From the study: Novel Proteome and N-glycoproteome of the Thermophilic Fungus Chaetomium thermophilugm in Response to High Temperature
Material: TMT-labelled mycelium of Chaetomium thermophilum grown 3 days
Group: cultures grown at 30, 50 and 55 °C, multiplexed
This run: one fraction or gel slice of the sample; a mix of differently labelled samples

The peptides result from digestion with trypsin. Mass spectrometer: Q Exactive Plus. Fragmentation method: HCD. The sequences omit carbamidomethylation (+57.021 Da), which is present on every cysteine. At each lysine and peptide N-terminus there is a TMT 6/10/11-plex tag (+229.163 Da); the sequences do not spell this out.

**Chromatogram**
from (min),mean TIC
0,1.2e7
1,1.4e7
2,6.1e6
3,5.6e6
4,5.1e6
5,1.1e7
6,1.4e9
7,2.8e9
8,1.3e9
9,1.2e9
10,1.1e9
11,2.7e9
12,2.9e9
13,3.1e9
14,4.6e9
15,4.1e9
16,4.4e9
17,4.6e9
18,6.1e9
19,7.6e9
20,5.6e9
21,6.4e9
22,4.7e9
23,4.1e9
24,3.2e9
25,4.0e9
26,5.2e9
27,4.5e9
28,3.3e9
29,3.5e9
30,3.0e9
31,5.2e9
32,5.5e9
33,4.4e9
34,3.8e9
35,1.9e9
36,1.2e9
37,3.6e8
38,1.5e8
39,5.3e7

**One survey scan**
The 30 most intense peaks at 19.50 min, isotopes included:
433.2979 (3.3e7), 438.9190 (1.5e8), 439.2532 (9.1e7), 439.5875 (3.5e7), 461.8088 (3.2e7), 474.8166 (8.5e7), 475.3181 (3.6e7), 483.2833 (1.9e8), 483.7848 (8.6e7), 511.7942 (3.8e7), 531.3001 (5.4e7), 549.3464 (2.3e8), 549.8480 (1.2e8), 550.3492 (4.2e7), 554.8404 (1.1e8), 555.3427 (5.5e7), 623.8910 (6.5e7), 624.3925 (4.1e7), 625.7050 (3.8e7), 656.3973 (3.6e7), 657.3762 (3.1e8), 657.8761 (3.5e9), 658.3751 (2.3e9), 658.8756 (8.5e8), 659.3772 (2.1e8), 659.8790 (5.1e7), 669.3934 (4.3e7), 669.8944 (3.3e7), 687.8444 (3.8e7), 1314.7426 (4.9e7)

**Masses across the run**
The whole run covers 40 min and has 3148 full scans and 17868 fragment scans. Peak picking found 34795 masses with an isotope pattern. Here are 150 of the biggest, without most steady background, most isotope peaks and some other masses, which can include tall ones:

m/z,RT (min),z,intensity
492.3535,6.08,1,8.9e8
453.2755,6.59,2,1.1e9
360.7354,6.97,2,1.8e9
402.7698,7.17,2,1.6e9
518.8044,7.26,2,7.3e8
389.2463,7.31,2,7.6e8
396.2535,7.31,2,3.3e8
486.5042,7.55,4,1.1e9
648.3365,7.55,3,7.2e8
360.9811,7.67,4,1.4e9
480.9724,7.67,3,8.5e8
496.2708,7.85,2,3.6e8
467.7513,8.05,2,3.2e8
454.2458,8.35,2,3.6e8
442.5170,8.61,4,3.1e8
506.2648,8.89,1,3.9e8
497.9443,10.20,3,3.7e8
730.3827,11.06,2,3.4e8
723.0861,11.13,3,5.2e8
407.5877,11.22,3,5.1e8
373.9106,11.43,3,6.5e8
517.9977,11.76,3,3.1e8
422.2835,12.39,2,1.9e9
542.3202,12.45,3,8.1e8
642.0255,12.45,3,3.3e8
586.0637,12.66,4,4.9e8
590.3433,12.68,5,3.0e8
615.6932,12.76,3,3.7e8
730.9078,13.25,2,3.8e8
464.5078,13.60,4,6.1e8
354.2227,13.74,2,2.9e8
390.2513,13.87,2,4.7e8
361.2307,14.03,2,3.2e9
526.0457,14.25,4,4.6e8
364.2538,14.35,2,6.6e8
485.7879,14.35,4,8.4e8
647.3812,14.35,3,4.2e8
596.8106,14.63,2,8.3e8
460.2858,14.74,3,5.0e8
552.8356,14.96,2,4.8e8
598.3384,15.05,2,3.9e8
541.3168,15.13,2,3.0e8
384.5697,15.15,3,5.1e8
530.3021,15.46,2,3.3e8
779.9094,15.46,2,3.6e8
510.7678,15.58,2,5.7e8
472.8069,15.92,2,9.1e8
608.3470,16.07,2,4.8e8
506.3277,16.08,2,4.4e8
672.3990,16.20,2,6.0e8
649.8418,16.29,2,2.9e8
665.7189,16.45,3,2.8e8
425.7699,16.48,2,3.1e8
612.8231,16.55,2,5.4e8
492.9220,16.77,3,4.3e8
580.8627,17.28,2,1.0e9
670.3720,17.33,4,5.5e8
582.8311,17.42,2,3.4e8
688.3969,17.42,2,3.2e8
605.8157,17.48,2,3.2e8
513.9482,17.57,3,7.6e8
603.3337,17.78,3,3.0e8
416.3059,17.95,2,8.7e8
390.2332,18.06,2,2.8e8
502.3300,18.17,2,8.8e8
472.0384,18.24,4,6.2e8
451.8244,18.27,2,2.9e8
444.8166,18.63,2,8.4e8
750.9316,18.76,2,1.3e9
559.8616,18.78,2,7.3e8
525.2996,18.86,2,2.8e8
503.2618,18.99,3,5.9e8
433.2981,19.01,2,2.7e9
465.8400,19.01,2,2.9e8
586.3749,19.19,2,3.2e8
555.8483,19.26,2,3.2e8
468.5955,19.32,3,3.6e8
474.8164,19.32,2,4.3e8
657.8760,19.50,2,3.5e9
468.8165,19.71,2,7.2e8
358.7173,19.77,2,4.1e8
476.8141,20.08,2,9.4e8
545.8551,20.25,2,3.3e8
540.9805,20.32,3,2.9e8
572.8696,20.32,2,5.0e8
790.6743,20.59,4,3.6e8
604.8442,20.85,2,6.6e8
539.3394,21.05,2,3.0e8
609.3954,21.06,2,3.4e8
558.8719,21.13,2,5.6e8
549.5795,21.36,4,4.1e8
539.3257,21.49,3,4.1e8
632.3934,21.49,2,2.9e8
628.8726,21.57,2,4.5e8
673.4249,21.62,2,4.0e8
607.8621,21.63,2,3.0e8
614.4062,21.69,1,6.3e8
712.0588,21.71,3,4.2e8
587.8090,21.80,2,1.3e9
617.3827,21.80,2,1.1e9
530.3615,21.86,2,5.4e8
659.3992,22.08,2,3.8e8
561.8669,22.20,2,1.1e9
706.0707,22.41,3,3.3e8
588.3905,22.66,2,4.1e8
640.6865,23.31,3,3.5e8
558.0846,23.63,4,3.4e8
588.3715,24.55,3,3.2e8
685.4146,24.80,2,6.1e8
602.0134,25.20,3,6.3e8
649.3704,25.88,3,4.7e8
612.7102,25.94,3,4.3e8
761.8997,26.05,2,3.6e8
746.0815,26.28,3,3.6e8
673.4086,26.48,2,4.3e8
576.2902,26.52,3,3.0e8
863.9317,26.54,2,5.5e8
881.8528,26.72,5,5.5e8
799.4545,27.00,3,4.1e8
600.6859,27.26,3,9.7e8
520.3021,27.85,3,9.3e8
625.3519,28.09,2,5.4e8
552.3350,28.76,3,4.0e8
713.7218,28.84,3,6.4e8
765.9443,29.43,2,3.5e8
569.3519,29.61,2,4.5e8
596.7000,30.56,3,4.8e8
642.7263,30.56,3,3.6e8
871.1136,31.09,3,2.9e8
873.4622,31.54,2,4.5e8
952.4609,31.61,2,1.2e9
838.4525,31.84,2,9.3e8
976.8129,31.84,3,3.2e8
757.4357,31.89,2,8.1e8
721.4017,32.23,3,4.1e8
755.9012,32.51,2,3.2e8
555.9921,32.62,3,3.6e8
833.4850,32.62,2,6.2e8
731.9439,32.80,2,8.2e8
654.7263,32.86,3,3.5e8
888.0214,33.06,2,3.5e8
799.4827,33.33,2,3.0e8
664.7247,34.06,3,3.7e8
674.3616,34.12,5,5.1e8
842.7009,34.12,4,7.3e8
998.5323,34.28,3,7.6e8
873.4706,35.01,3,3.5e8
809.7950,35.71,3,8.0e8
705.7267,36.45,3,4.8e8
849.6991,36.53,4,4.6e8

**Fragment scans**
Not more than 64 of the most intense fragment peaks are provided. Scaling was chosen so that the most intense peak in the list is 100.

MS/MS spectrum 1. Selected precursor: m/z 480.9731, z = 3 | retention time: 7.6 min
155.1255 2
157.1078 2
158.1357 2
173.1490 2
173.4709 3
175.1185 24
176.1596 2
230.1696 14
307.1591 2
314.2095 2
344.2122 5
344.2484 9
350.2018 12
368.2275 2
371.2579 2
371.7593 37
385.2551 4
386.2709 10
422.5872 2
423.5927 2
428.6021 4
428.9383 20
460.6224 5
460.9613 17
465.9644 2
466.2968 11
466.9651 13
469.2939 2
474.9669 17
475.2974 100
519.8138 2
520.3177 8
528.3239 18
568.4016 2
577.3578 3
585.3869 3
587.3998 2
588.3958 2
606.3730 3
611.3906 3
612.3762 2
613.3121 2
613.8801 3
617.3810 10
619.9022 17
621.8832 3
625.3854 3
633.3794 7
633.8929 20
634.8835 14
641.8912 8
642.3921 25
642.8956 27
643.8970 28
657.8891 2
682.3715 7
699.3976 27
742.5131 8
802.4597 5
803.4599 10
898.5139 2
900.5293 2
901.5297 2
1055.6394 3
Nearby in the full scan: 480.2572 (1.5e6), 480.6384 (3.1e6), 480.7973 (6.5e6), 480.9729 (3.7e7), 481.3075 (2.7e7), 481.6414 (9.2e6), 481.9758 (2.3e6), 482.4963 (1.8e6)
Assigned peaks:
y1 +R	175.12
y3 +PL	385.26
y4 +K	742.51
y4²⁺	371.76
y7 +PTD	1055.64
y7²⁺	528.32
b1 +R	386.27
b4 +PTD	699.40
b4²⁺	350.20
b6²⁺ +KP	577.36
b7²⁺ +L	633.89
y1-H2O	157.11
y3-NH3	368.23
y7-NH3²⁺	519.81
b2-NH3	466.30
b4-NH3	682.37
b5-NH3²⁺	520.32
b7-NH3²⁺	625.39
precursor-H2O³⁺	474.97
precursor-NH3³⁺	475.30
int(KPL)	568.40
cleaved tag	230.17
Likeliest peptide: RPTDKPLR
Confidence in the match: 0.95

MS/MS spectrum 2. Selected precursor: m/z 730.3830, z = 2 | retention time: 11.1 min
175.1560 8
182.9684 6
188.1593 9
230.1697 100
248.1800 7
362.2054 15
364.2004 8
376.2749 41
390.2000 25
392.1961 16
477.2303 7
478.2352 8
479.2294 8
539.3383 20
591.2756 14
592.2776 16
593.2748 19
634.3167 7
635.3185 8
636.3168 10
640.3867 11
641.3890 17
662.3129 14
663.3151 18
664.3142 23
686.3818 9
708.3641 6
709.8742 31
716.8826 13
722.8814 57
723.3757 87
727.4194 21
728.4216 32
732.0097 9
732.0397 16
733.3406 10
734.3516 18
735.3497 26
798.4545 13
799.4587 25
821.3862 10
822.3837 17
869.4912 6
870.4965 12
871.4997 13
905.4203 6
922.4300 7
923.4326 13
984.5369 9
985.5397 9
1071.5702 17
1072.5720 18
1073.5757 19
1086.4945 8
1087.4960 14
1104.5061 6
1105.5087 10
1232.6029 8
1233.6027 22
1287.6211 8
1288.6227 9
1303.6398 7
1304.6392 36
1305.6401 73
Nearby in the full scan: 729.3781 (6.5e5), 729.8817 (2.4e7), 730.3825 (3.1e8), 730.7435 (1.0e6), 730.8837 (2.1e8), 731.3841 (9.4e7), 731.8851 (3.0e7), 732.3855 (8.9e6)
Assigned peaks:
y1 +K	376.27
y2 +Y	539.34
y3 +T	640.39
y4 +S	727.42
y5 +A	798.45
y6 +A	869.49
b1 +C	390.20
b2 +S	477.23
b3 +N	591.28
b4 +A	662.31
a1	362.21
a4	634.32
cleaved tag	230.17
Likeliest peptide: CSNAASTYK
Confidence in the match: 0.99

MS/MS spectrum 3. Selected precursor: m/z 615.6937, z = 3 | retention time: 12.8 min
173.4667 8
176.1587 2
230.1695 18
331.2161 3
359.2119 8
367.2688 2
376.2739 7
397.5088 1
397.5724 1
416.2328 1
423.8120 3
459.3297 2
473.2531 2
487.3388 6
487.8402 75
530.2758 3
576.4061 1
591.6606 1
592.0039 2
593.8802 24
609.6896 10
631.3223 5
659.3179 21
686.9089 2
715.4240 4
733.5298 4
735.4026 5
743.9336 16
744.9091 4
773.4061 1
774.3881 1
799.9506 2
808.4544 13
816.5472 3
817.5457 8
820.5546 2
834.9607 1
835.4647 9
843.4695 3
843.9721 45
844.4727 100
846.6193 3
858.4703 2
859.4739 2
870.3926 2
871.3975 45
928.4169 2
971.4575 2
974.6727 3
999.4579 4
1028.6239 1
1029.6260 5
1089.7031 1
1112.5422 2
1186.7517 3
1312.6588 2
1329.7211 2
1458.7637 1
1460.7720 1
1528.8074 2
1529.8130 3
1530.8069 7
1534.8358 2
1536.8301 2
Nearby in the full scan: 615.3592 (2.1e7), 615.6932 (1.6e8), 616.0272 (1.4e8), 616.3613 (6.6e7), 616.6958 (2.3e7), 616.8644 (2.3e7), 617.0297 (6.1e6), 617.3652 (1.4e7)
Assigned peaks:
y1 +K	376.27
y2 +K	733.53
y2²⁺	367.27
y3 +L	846.62
y3²⁺	423.81
y4²⁺ +A	459.33
y5 +G	974.67
y5²⁺	487.84
y6 +D	1089.70
y7 +P	1186.75
y7²⁺	593.88
y9²⁺ +GE	686.91
y10²⁺ +G	715.42
y11²⁺ +G	743.93
b1 +E	359.21
b2 +G	416.23
b3 +G	473.25
b4 +G	530.28
b5 +E	659.32
b7 +PD	871.40
b8 +G	928.42
b9 +A	999.46
b10 +L	1112.54
b11²⁺ +K	735.40
a1	331.22
a5	631.32
a9	971.46
precursor-H2O³⁺	609.69
cleaved tag	230.17
Likeliest peptide: EGGGEPDGALKK
Confidence in the match: 0.99

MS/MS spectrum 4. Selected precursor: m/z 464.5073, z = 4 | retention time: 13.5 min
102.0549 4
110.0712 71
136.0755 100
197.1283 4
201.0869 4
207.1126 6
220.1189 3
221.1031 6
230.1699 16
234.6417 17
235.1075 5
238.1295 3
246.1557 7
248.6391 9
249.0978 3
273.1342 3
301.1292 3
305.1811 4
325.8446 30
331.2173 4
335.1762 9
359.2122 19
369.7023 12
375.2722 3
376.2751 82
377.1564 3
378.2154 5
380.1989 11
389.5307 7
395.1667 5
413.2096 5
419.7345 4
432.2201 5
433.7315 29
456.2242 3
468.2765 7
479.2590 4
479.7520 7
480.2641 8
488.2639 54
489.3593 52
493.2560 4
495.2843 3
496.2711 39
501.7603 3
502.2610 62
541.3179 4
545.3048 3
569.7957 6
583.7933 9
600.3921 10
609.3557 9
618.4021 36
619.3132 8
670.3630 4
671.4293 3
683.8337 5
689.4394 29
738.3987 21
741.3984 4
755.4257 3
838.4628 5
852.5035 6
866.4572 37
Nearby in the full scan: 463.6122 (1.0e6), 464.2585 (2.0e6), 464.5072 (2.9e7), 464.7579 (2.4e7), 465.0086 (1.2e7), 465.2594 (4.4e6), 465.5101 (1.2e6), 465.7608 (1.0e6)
Assigned peaks:
y1 +K	376.28
y2 +L	489.36
y3 +E	618.40
y4 +A	689.44
y5 +Y	852.50
y6²⁺ +H	495.28
b1 +E	359.21
b2 +H	496.27
b2²⁺	248.64
b3 +L	609.36
b3²⁺	305.18
b4 +E	738.40
b4²⁺	369.70
b5 +Q	866.46
b5²⁺	433.73
b6²⁺ +H	502.26
b6³⁺	335.18
b7²⁺ +Y	583.79
b7³⁺	389.53
b8²⁺ +A	619.31
b8³⁺	413.21
b9²⁺ +E	683.83
b9³⁺	456.22
y3-H2O	600.39
y4-H2O	671.43
b6-H2O²⁺	493.26
a1	331.22
a2	468.28
a5	838.46
int(AE)	201.09
int(YA-CO)	207.11
int(YA)	235.11
int(HY-CO)	273.13
int(HY)	301.13
int(EQH-H2O)	377.16
int(EQH)	395.17
Imm-E	102.05
Imm-H	110.07
Imm-Y	136.08
cleaved tag	230.17
Likeliest peptide: EHLEQHYAELK
Confidence in the match: 0.99

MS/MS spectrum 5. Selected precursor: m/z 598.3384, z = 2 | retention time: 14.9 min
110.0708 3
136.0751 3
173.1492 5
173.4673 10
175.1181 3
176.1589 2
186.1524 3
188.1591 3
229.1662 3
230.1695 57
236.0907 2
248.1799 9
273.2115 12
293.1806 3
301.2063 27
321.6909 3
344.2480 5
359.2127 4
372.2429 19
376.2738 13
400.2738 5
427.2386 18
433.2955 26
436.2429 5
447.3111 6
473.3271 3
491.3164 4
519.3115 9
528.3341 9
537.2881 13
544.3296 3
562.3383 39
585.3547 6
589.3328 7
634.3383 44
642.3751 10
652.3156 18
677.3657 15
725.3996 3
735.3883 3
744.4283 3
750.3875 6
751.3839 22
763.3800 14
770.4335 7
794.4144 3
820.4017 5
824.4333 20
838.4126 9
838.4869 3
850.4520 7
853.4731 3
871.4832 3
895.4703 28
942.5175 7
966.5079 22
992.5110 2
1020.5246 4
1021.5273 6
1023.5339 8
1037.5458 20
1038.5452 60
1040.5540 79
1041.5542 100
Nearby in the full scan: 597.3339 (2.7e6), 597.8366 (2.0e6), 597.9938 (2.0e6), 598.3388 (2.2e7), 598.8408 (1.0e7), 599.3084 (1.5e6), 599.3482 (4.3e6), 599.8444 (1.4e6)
Assigned peaks:
y1 +K	376.27
y2 +G	433.30
y3 +E	562.34
y4 +D	677.37
y5 +F	824.43
y6 +A	895.47
b1 +A	301.21
b2 +A	372.24
b3 +F	519.31
b4 +D	634.34
b5 +E	763.38
b6 +G	820.40
y3-H2O	544.33
a1	273.21
a2	344.25
a3	491.32
a5	735.39
precursor-H2O²⁺	589.33
cleaved tag	230.17
Likeliest peptide: AAFDEGK
Confidence in the match: 0.99

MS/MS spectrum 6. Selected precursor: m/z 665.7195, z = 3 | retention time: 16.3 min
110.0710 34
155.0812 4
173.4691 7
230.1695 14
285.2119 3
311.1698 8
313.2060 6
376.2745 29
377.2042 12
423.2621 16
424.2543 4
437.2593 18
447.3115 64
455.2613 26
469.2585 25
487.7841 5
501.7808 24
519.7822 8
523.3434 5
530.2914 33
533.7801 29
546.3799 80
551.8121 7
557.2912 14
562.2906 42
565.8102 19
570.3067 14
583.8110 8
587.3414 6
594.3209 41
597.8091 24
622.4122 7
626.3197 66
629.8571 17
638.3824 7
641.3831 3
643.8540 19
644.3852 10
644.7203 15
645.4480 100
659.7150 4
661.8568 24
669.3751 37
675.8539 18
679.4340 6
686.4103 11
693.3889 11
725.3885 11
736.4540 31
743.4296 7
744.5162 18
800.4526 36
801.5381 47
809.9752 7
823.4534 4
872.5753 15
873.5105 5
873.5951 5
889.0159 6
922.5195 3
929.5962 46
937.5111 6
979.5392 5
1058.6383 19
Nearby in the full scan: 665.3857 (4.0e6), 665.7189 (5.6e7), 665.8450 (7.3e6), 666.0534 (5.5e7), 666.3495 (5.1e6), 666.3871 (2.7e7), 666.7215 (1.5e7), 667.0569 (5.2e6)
Assigned peaks:
y1 +K	376.27
y2 +A	447.31
y3 +V	546.38
y4 +V	645.45
y5 +V	744.52
y6 +G	801.54
y7 +A	872.58
y8 +G	929.60
y9 +E	1058.64
y15²⁺	809.98
b1 +M(ox)	377.20
b3 +PL	587.34
b4 +V	686.41
b5 +G	743.43
b6 +G	800.45
b7 +H	937.51
b7²⁺	469.26
b8²⁺ +E	533.78
b9²⁺ +G	562.29
b10²⁺ +A	597.81
b11²⁺ +G	626.32
b12²⁺ +V	675.85
b13²⁺ +V	725.39
b3-CH4SO	523.34
b4-CH4SO	622.41
b5-CH4SO	679.43
b6-CH4SO	736.45
b7-CH4SO	873.51
precursor-CH4SO³⁺	644.39
precursor-H2O³⁺	659.72
int(PLVGG)	424.25
Imm-H	110.07
cleaved tag	230.17
precursor-CH4SO³⁺ iso1	644.72
Likeliest peptide: M(ox)PLVGGHEGAGVVVAK
Confidence in the match: 0.99

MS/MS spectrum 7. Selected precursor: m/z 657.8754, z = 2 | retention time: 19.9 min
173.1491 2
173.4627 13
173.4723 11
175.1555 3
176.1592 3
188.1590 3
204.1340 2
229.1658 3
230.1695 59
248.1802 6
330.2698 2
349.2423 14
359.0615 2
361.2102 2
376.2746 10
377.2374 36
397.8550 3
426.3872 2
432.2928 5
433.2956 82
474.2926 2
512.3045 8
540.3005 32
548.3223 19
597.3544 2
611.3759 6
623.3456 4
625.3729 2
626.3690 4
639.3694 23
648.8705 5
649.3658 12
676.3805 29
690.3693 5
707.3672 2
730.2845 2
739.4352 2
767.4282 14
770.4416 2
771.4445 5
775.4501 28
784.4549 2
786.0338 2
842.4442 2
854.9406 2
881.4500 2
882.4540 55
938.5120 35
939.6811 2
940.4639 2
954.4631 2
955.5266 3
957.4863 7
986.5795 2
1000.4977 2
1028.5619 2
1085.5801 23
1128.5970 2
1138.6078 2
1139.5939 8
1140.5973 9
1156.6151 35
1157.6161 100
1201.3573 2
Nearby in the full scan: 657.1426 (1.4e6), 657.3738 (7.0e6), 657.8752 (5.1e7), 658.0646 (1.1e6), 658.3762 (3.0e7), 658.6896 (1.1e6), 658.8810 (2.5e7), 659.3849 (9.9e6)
Assigned peaks:
y1 +K	376.27
y2 +G	433.30
y3 +D	548.32
y4 +Q	676.38
y5 +V	775.45
y6 +Y	938.51
b1 +F	377.24
b2 +Y	540.30
b3 +V	639.37
b4 +Q	767.43
b5 +D	882.45
a1	349.24
a2	512.30
a3	611.38
a4	739.44
precursor-H2O²⁺	648.87
precursor-NH3²⁺	649.37
cleaved tag	230.17
Likeliest peptide: FYVQDGK
Confidence in the match: 0.99

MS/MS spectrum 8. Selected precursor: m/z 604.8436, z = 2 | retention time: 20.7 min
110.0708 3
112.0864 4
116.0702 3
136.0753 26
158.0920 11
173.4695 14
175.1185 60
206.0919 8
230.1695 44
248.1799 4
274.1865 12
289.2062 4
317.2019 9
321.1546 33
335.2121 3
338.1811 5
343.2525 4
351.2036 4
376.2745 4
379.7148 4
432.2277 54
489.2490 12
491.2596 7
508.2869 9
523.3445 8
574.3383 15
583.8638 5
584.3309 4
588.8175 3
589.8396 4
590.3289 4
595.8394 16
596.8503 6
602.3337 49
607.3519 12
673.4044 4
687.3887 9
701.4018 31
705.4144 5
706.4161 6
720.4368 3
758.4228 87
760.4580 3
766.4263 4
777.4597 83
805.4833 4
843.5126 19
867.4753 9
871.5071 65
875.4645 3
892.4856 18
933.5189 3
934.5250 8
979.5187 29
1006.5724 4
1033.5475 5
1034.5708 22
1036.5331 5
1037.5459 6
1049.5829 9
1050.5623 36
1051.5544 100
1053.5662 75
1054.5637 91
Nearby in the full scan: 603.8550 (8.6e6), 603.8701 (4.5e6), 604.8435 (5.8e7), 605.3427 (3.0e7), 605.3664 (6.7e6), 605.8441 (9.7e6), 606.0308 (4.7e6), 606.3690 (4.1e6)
Assigned peaks:
y1 +R	175.12
y2 +Y	338.18
y4 +GL	508.29
y5 +V	607.35
y6 +I	720.44
y7 +G	777.46
y8 +D	892.49
b1 +S	317.20
b2 +D	432.23
b3 +G	489.25
b4 +I	602.33
b5 +V	701.40
b6 +G	758.42
b7 +L	871.51
b8 +Y	1034.57
y1-NH3	158.09
y2-NH3	321.15
y4-NH3	491.26
y5-NH3	590.33
y8-NH3	875.46
a1	289.21
a4	574.34
a5	673.40
a7	843.51
a8	1006.57
precursor-H2O²⁺	595.84
Imm-R-NH3	112.09
Imm-Y	136.08
cleaved tag	230.17
Likeliest peptide: SDGIVGLYR
Confidence in the match: 0.99

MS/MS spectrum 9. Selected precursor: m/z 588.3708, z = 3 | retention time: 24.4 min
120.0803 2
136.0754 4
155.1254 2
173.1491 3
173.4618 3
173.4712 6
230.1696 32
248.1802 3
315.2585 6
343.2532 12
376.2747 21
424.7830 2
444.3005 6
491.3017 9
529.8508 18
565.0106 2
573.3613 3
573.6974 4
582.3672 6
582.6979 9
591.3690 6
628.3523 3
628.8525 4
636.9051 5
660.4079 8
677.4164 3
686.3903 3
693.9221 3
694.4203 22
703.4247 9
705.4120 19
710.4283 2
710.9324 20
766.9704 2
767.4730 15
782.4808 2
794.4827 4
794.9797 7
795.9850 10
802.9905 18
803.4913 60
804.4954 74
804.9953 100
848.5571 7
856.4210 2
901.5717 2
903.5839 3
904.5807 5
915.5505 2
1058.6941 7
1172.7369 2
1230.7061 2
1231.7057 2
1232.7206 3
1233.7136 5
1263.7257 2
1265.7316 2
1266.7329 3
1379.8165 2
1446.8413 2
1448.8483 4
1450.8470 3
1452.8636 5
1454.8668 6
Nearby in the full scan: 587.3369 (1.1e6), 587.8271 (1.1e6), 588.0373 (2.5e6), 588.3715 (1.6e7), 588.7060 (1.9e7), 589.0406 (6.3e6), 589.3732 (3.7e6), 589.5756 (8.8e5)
Assigned peaks:
y1 +K	376.27
y2 +D	491.30
y3 +K	848.56
y3²⁺	424.78
y5 +PL	1058.69
y5²⁺	529.85
y6 +N	1172.74
y7²⁺ +F	660.41
y8²⁺ +T	710.93
b1 +L	343.25
b2 +T	444.30
b3 +F	591.37
b4 +N	705.41
b6 +PL	915.55
b7²⁺ +K	636.91
b8²⁺ +D	694.42
b3-H2O	573.36
a1	315.26
a4	677.42
precursor-H2O³⁺	582.37
precursor-NH3³⁺	582.70
Imm-F	120.08
cleaved tag	230.17
Likeliest peptide: LTFNPLKDK
Confidence in the match: 0.99

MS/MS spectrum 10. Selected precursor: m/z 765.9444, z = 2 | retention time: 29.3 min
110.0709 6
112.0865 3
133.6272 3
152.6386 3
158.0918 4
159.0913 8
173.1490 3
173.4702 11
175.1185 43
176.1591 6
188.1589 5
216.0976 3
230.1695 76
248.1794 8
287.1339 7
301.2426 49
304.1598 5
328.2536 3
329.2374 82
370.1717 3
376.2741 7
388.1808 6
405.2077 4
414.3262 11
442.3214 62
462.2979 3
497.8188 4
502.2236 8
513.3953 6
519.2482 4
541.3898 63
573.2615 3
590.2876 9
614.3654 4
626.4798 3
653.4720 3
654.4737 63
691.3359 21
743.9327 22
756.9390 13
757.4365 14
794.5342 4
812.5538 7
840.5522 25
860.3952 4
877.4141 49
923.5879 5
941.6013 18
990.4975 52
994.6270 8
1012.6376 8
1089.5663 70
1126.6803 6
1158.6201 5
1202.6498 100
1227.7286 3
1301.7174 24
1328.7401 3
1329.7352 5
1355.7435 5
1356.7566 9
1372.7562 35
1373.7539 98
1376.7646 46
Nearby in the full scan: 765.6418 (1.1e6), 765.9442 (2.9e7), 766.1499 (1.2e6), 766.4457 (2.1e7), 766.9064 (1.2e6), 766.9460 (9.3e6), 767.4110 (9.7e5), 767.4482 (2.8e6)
Assigned peaks:
y1 +R	175.12
y2 +E	304.16
y3 +T	405.21
y4 +N	519.25
y5 +A	590.29
y6 +T	691.34
y7 +W	877.41
y8 +L	990.50
y9 +V	1089.57
y10 +I	1202.65
b1 +V	329.24
b2 +I	442.32
b3 +V	541.39
b4 +L	654.47
b5 +W	840.55
b6 +T	941.60
b7 +A	1012.64
b8 +N	1126.68
b9 +T	1227.73
y1-NH3	158.09
y2-NH3	287.13
y3-NH3	388.18
y4-NH3	502.22
y5-NH3	573.26
y7-NH3	860.40
b6-H2O	923.59
b7-H2O	994.63
a1	301.24
a2	414.33
a3	513.40
a4	626.48
a5	812.55
precursor-H2O²⁺	756.94
precursor-NH3²⁺	757.44
int(NT)	216.10
Imm-R-NH3	112.09
Imm-W	159.09
cleaved tag	230.17
Likeliest peptide: VIVLWTANTER
Confidence in the match: 0.99

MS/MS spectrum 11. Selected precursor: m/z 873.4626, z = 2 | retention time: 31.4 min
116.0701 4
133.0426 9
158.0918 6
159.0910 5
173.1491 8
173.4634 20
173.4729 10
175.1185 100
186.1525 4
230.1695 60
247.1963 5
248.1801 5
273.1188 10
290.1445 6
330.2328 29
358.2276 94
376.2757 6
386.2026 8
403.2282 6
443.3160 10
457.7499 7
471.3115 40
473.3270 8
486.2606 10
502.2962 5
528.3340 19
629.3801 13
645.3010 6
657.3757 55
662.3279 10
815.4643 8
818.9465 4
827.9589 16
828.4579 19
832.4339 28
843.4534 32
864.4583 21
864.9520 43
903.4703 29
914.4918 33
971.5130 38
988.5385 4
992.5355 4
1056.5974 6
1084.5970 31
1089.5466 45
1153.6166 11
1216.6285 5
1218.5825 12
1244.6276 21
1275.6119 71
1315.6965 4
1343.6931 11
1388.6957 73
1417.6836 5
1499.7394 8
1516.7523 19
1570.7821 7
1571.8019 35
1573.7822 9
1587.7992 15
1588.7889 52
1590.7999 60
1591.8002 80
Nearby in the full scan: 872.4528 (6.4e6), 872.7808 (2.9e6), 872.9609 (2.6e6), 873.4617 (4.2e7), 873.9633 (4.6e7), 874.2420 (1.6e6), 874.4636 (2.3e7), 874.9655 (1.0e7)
Assigned peaks:
y1 +R	175.12
y2 +D	290.14
y3 +L	403.23
y4 +V	502.30
y5 +C	662.33
y7 +GL	832.43
y8 +A	903.47
y9 +W	1089.55
y10 +E	1218.58
y11 +G	1275.61
y12 +L	1388.70
b1 +Q	358.23
b2 +L	471.31
b3 +G	528.33
b4 +E	657.38
b5 +W	843.45
b6 +A	914.49
b7 +G	971.51
b8 +L	1084.60
b9 +C	1244.63
b10 +V	1343.69
b12 +LD	1571.80
y1-NH3	158.09
y2-NH3	273.12
y3-NH3	386.20
y5-NH3	645.30
a1	330.23
a2	443.32
a4	629.38
a5	815.46
a8	1056.60
a9	1216.63
a10	1315.70
precursor-H2O²⁺	864.46
precursor-NH3²⁺	864.95
Imm-C(cam)	133.04
Imm-W	159.09
cleaved tag	230.17
Likeliest peptide: QLGEWAGLCVLDR
Confidence in the match: 0.99

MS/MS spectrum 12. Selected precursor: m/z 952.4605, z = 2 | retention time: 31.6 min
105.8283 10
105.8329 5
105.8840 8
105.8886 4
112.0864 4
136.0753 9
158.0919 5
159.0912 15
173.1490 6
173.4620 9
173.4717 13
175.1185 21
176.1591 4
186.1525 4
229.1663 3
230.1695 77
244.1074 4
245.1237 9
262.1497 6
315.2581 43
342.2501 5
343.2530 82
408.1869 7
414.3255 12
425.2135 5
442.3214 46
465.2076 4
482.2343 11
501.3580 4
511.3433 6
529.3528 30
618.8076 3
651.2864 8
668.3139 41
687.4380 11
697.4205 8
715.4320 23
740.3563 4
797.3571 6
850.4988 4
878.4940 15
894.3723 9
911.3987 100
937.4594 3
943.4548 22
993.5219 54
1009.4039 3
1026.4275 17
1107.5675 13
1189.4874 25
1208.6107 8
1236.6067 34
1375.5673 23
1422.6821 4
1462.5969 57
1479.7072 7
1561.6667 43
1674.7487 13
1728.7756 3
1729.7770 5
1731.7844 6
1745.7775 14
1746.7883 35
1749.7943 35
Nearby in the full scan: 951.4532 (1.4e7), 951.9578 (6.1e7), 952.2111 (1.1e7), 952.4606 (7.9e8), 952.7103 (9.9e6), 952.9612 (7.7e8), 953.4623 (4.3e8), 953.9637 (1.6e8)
Assigned peaks:
y1 +R	175.12
y2 +S	262.15
y3 +Y	425.21
y4 +G	482.23
y5 +W	668.31
y6 +E	797.36
y7 +N	911.40
y8 +D	1026.43
y9 +Y	1189.49
y10 +W	1375.57
y11 +S	1462.60
y12 +V	1561.67
b1 +L	343.25
b2 +V	442.32
b3 +S	529.35
b4 +W	715.43
b5 +Y	878.49
b6 +D	993.52
b7 +N	1107.57
b8 +E	1236.61
b9 +W	1422.68
b10 +G	1479.71
y1-NH3	158.09
y2-NH3	245.12
y3-NH3	408.19
y4-NH3	465.21
y5-NH3	651.29
y7-NH3	894.37
y8-NH3	1009.40
b3-H2O	511.34
b4-H2O	697.42
a1	315.26
a2	414.33
a3	501.36
a4	687.44
a5	850.50
a8	1208.61
precursor-H2O²⁺	943.45
int(WG)	244.11
Imm-R-NH3	112.09
Imm-Y	136.08
Imm-W	159.09
cleaved tag	230.17
Likeliest peptide: LVSWYDNEWGYSR
Confidence in the match: 0.99

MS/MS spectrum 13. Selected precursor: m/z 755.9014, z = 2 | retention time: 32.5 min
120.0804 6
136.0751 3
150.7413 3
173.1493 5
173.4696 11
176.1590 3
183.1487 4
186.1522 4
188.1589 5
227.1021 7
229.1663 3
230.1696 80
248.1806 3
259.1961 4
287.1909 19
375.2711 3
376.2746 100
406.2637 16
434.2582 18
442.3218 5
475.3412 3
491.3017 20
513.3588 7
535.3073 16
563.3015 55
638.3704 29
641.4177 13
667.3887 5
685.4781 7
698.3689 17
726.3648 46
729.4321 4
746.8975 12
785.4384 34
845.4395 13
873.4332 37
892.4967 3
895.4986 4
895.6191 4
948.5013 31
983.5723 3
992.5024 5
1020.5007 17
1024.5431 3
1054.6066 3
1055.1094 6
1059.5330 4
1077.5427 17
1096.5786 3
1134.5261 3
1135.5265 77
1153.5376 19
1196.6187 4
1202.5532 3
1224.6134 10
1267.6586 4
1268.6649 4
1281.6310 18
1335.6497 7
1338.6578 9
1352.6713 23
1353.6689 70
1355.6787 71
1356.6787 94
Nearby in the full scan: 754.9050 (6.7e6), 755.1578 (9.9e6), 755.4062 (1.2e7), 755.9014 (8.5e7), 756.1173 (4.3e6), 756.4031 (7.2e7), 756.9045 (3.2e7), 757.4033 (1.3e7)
Assigned peaks:
y1 +K	376.27
y2 +D	491.30
y3 +F	638.37
y4 +F	785.44
y5 +Y	948.50
y6 +E	1077.54
y7 +F	1224.61
b1 +G	287.19
b2 +F	434.26
b3 +E	563.30
b4 +Y	726.36
b5 +F	873.43
b6 +F	1020.50
b7 +D	1135.53
y6-H2O	1059.53
a1	259.20
a2	406.26
a3	535.31
a4	698.37
a5	845.44
a6	992.50
precursor-H2O²⁺	746.90
Imm-F	120.08
Imm-Y	136.08
cleaved tag	230.17
Likeliest peptide: GFEYFFDK
Confidence in the match: 0.99

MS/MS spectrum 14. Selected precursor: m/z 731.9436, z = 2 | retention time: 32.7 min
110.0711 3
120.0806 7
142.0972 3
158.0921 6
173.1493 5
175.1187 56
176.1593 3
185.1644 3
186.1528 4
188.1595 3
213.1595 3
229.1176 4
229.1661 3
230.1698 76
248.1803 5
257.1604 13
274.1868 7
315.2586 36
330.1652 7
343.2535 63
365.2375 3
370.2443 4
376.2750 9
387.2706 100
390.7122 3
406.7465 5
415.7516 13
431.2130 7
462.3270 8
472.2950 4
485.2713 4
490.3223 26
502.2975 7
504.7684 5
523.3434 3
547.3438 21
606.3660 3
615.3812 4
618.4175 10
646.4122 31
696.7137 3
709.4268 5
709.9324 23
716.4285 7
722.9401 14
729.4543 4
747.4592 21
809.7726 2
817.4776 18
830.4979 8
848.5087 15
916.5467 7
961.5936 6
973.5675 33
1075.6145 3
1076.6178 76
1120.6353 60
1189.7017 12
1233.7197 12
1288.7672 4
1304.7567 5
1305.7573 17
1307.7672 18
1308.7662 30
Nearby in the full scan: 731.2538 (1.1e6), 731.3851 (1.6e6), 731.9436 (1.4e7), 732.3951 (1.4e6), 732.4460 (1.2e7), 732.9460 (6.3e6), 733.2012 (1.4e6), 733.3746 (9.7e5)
Assigned peaks:
y1 +R	175.12
y2 +V	274.19
y3 +I	387.27
y4 +D	502.30
y5 +L	615.38
y6 +T	716.43
y7 +T	817.48
y8 +V	916.55
y9 +G	973.57
y10 +F	1120.64
b1 +L	343.25
b2 +F	490.32
b3 +G	547.34
b4 +V	646.41
b5 +T	747.46
b6 +T	848.51
b7 +L	961.59
b8 +D	1076.62
b9 +I	1189.70
b10 +V	1288.77
y1-NH3	158.09
y2-NH3	257.16
y3-NH3	370.24
y4-NH3	485.27
b5-H2O	729.45
b6-H2O	830.50
a1	315.26
a2	462.33
a4	618.42
precursor-H2O²⁺	722.94
int(IV-CO)	185.16
int(IV)	213.16
int(LD)	229.12
int(TLD)	330.17
int(TTLD)	431.21
Imm-F	120.08
cleaved tag	230.17
Likeliest peptide: LFGVTTLDIVR
Confidence in the match: 0.99

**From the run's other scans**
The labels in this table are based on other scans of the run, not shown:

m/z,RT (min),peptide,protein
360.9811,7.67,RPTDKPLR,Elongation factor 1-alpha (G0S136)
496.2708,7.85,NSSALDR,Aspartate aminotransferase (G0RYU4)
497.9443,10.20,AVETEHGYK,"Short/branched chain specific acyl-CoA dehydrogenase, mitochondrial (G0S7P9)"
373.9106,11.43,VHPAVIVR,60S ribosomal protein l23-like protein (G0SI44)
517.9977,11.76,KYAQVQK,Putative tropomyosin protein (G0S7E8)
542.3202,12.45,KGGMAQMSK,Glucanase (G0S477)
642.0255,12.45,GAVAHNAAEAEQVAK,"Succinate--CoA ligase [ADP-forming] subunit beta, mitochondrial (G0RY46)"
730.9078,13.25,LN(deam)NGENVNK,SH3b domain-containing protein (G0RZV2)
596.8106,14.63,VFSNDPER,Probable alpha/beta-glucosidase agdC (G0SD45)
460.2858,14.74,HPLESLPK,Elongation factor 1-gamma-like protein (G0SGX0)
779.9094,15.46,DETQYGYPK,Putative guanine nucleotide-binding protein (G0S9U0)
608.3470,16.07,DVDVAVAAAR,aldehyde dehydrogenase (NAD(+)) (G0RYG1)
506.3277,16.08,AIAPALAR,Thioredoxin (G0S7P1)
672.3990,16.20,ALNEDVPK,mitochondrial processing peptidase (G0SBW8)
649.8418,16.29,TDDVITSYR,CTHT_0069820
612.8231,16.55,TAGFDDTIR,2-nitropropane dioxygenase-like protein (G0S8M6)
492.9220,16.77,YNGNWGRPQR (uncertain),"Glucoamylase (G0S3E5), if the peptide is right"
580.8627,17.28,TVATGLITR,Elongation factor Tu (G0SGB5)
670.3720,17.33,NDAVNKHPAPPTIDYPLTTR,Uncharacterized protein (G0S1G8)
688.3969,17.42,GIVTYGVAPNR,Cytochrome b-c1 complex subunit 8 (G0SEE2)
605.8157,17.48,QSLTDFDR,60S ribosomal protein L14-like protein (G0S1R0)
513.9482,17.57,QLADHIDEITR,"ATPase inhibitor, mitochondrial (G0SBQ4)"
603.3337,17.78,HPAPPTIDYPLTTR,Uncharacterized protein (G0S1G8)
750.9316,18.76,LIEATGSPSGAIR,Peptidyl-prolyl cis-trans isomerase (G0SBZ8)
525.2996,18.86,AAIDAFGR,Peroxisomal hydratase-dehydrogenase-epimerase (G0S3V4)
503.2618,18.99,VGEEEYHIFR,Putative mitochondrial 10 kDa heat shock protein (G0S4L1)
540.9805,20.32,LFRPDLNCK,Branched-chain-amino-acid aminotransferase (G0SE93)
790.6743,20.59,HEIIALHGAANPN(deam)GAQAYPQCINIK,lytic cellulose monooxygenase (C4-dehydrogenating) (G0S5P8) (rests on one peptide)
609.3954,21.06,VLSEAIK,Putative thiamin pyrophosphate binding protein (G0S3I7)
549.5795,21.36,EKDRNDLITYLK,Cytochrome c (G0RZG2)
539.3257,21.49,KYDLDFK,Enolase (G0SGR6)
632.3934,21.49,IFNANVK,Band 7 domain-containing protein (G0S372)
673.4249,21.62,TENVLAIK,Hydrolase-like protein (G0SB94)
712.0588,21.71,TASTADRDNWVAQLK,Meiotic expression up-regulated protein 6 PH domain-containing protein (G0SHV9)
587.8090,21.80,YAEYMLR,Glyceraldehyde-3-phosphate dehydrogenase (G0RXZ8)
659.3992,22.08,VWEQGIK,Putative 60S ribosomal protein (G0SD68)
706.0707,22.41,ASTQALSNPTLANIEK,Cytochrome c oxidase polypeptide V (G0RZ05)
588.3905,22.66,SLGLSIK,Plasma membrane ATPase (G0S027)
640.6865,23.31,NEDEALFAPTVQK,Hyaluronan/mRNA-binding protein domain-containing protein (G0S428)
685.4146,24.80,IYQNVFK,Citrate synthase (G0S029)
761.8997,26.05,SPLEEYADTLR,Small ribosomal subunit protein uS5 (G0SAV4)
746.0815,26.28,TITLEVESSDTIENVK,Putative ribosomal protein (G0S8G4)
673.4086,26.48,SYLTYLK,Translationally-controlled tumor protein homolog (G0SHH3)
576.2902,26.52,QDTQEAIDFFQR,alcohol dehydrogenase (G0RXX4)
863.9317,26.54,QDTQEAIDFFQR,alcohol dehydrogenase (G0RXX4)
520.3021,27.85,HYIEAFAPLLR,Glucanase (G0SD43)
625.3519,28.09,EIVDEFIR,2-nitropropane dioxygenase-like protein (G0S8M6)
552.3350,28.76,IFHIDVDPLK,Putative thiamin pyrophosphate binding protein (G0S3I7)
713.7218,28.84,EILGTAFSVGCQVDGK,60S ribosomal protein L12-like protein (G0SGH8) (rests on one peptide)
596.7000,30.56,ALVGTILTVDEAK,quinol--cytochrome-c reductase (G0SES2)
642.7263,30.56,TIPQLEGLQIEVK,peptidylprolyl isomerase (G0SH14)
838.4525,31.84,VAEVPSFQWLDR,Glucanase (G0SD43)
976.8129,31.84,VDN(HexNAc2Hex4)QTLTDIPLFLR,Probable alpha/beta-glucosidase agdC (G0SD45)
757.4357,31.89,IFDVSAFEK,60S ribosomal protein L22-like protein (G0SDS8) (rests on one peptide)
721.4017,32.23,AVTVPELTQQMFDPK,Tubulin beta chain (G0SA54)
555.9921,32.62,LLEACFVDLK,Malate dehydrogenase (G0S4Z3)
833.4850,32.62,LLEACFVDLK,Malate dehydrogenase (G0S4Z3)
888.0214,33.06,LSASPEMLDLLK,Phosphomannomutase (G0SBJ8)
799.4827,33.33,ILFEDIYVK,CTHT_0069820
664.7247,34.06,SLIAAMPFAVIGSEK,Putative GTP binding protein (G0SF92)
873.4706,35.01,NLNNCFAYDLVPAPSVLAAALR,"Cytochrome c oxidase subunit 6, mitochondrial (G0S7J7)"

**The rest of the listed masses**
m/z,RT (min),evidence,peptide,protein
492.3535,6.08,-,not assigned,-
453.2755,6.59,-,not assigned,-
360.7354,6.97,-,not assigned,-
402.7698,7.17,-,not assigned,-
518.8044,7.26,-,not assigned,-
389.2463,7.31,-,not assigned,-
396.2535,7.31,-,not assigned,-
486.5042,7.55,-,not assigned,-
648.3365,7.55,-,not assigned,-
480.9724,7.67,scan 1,RPTDKPLR,Elongation factor 1-alpha (G0S136)
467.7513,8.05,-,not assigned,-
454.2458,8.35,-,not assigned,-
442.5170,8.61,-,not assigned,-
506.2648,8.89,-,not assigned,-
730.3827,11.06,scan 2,CSNAASTYK,Glucanase (G0SD43)
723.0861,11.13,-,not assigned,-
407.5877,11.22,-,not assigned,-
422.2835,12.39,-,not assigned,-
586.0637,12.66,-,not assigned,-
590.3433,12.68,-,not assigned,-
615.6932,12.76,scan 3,EGGGEPDGALKK,Superoxide dismutase (G0S339)
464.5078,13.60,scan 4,EHLEQHYAELK,Nucleoside diphosphate kinase (G0SG41)
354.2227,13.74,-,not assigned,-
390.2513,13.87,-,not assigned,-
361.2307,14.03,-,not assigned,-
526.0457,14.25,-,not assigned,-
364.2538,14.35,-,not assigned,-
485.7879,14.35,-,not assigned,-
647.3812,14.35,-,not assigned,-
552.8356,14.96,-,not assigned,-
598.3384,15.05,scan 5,AAFDEGK,Eukaryotic translation initiation factor 5A (G0S8G5)
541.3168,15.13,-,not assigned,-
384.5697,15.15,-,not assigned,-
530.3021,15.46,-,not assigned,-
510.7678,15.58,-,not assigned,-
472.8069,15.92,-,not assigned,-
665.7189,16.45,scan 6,M(ox)PLVGGHEGAGVVVAK,alcohol dehydrogenase (G0RXX4)
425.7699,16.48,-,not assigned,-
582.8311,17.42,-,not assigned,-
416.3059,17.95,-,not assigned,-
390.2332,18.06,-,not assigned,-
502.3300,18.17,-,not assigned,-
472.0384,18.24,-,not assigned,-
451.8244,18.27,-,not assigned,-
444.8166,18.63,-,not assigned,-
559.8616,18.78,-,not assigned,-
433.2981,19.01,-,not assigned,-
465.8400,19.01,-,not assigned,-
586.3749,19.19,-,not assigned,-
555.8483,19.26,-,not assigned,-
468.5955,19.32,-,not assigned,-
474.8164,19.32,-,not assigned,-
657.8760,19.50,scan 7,FYVQDGK,Glucanase (G0S477)
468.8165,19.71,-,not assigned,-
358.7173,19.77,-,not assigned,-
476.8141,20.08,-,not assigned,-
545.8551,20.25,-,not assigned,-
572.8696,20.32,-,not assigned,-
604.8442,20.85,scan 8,SDGIVGLYR,ADP/ATP translocase (G0S1Y8)
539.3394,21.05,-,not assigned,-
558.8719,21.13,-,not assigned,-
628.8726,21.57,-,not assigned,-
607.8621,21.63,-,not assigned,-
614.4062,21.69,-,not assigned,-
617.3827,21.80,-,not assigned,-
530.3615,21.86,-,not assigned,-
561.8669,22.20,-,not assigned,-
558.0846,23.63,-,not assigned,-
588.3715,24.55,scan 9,LTFNPLKDK,"Aconitate hydratase, mitochondrial (G0SB45)"
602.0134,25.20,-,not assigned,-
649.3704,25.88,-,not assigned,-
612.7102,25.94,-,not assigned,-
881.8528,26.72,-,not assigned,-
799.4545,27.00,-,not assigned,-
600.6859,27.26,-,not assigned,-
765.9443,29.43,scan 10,VIVLWTANTER,inositol-3-phosphate synthase (G0SDP4)
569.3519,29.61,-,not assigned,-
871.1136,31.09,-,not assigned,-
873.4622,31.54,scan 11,QLGEWAGLCVLDR,40S ribosomal protein S12 (G0SHH9)
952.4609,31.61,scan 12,LVSWYDNEWGYSR,Glyceraldehyde-3-phosphate dehydrogenase (G0RXZ8)
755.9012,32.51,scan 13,GFEYFFDK,Elongation factor 1-gamma-like protein (G0SGX0)
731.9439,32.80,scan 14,LFGVTTLDIVR,Malate dehydrogenase (G0SHJ7)
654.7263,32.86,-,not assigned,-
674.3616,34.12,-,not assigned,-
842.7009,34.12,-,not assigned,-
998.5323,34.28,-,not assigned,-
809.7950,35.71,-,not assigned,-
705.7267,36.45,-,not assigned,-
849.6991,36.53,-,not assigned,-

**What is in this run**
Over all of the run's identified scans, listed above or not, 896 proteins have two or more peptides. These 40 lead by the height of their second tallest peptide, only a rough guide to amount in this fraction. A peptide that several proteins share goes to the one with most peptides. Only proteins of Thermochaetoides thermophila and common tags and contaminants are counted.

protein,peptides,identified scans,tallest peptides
"Glyceraldehyde-3-phosphate dehydrogenase (CTHT_0004880, G0RXZ8, Chaetomium thermophilum)",8,21,1.3e9 1.2e9 4.7e8
"Glucanase (CTHT_0050750, G0SD43, Chaetomium thermophilum)",7,17,9.3e8 9.3e8 3.4e8
"Glucanase (CTHT_0031000, G0S477, Chaetomium thermophilum)",22,40,3.5e9 8.1e8 1.6e8
"2-nitropropane dioxygenase-like protein (CTHT_0038630, G0S8M6, Chaetomium thermophilum)",4,5,5.4e8 5.4e8 1.2e7
"Eukaryotic translation initiation factor 5A (CTHT_0029800, G0S8G5, Chaetomium thermophilum)",4,9,7.9e8 3.9e8 1.2e8
"Putative ribosomal protein (CTHT_0029790, G0S8G4, Chaetomium thermophilum)",2,46,7.2e8 3.6e8
"Putative thiamin pyrophosphate binding protein (CTHT_0021400, G0S3I7, Chaetomium thermophilum)",5,12,4.0e8 3.4e8 1.5e8
"Probable alpha/beta-glucosidase agdC (CTHT_0050770, G0SD45, Chaetomium thermophilum)",7,11,8.3e8 3.2e8 4.7e7
"Elongation factor 1-gamma-like protein (CTHT_0067860, G0SGX0, Chaetomium thermophilum)",4,7,5.0e8 3.2e8 1.2e7
"Uncharacterized protein (CTHT_0013550, G0S1G8, Chaetomium thermophilum)",7,12,5.5e8 3.0e8 1.5e7
"Pyruvate dehydrogenase E1 component subunit alpha, mitochondrial (CTHT_0069820, G0SHF3, Chaetomium thermophilum)",3,4,3.0e8 2.9e8 4.1e6
"alcohol dehydrogenase (CTHT_0004620, G0RXX4, Chaetomium thermophilum)",5,11,5.5e8 2.8e8 2.3e7
"Heat shock protein 70-like protein (CTHT_0007430, G0RYP6, Chaetomium thermophilum)",13,27,3.9e8 2.6e8 4.3e7
"Translationally-controlled tumor protein homolog (CTHT_0070020, G0SHH3, Chaetomium thermophilum)",2,5,4.3e8 2.5e8
"ADP/ATP translocase (CTHT_0015330, G0S1Y8, Chaetomium thermophilum)",4,12,6.6e8 2.3e8 1.0e8
"mitochondrial processing peptidase (CTHT_0055060, G0SBW8, Chaetomium thermophilum)",6,9,6.0e8 2.3e8 3.4e7
"Putative mitochondrial 10 kDa heat shock protein (CTHT_0031390, G0S4L1, Chaetomium thermophilum)",2,6,5.9e8 2.3e8
"aldehyde dehydrogenase (NAD(+)) (CTHT_0006570, G0RYG1, Chaetomium thermophilum)",8,14,4.8e8 2.2e8 1.2e8
"Succinate--CoA ligase [ADP-forming] subunit beta, mitochondrial (CTHT_0005390, G0RY46, Chaetomium thermophilum)",7,15,3.3e8 2.0e8 1.7e8
"Maltose/maltodextrin-binding periplasmic protein (malE, P0AEX9, Escherichia coli)",8,23,2.0e8 1.9e8 1.0e8
"Importin subunit alpha (CTHT_0052900, G0SDT2, Chaetomium thermophilum)",3,7,2.4e8 1.8e8 7.9e7
"SH3b domain-containing protein (CTHT_0004310, G0RZV2, Chaetomium thermophilum)",3,6,3.8e8 1.8e8 1.5e8
"Ketol-acid reductoisomerase, mitochondrial (CTHT_0051680, G0SDG3, Chaetomium thermophilum)",5,8,2.0e8 1.7e8 1.3e8
"T-complex protein 1 subunit zeta (CTHT_0019120, G0S2Z9, Chaetomium thermophilum)",5,10,1.7e8 1.6e8 5.0e7
"Urease accessory protein ureG-like protein (CTHT_0002190, G0RZ97, Chaetomium thermophilum)",3,7,2.2e8 1.6e8 6.1e7
"Small ribosomal subunit protein eS1 (RPS1, G0S7T8, Chaetomium thermophilum)",4,6,1.7e8 1.6e8 1.1e8
"Cofilin (CTHT_0006070, G0RYB2, Chaetomium thermophilum)",3,6,1.7e8 1.6e8 0
"Iron-sulfur cluster biogenesis chaperone, mitochondrial (CTHT_0033740, G0S5V3, Chaetomium thermophilum)",11,27,2.1e8 1.5e8 1.5e7
"Short/branched chain specific acyl-CoA dehydrogenase, mitochondrial (CTHT_0037110, G0S7P9, Chaetomium thermophilum)",5,13,3.7e8 1.5e8 7.6e7
"Putative GTP binding protein (CTHT_0061230, G0SF92, Chaetomium thermophilum)",4,11,3.7e8 1.5e8 1.1e8
"60S ribosomal protein L14-like protein (CTHT_0014490, G0S1R0, Chaetomium thermophilum)",2,3,3.2e8 1.5e8
"T-complex protein 1 subunit gamma (CTHT_0002430, G0RZC0, Chaetomium thermophilum)",6,8,1.8e8 1.4e8 4.5e7
"Hyaluronan/mRNA-binding protein domain-containing protein (CTHT_0022330, G0S428, Chaetomium thermophilum)",3,7,3.5e8 1.4e8 0
"Putative cell division control protein (CTHT_0027280, G0S6Y2, Chaetomium thermophilum)",5,13,1.4e8 1.3e8 1.0e8
"Band 7 domain-containing protein (CTHT_0019930, G0S372, Chaetomium thermophilum)",7,12,2.9e8 1.3e8 2.0e7
"Citrate synthase (CTHT_0008530, G0S029, Chaetomium thermophilum)",4,11,6.1e8 1.3e8 2.9e7
"ATP-dependent RNA helicase eIF4A (CTHT_0067210, G0SGQ7, Chaetomium thermophilum)",5,8,2.4e8 1.3e8 1.3e7
"Glycine cleavage system H protein (CTHT_0027810, G0S787, Chaetomium thermophilum)",2,4,1.6e8 1.3e8
"Hydrolase-like protein (CTHT_0049390, G0SB94, Chaetomium thermophilum)",9,23,4.0e8 1.2e8 9.4e7
"Peptidyl-prolyl cis-trans isomerase (CTHT_0055370, G0SBZ8, Chaetomium thermophilum)",6,11,1.3e9 1.2e8 5.2e6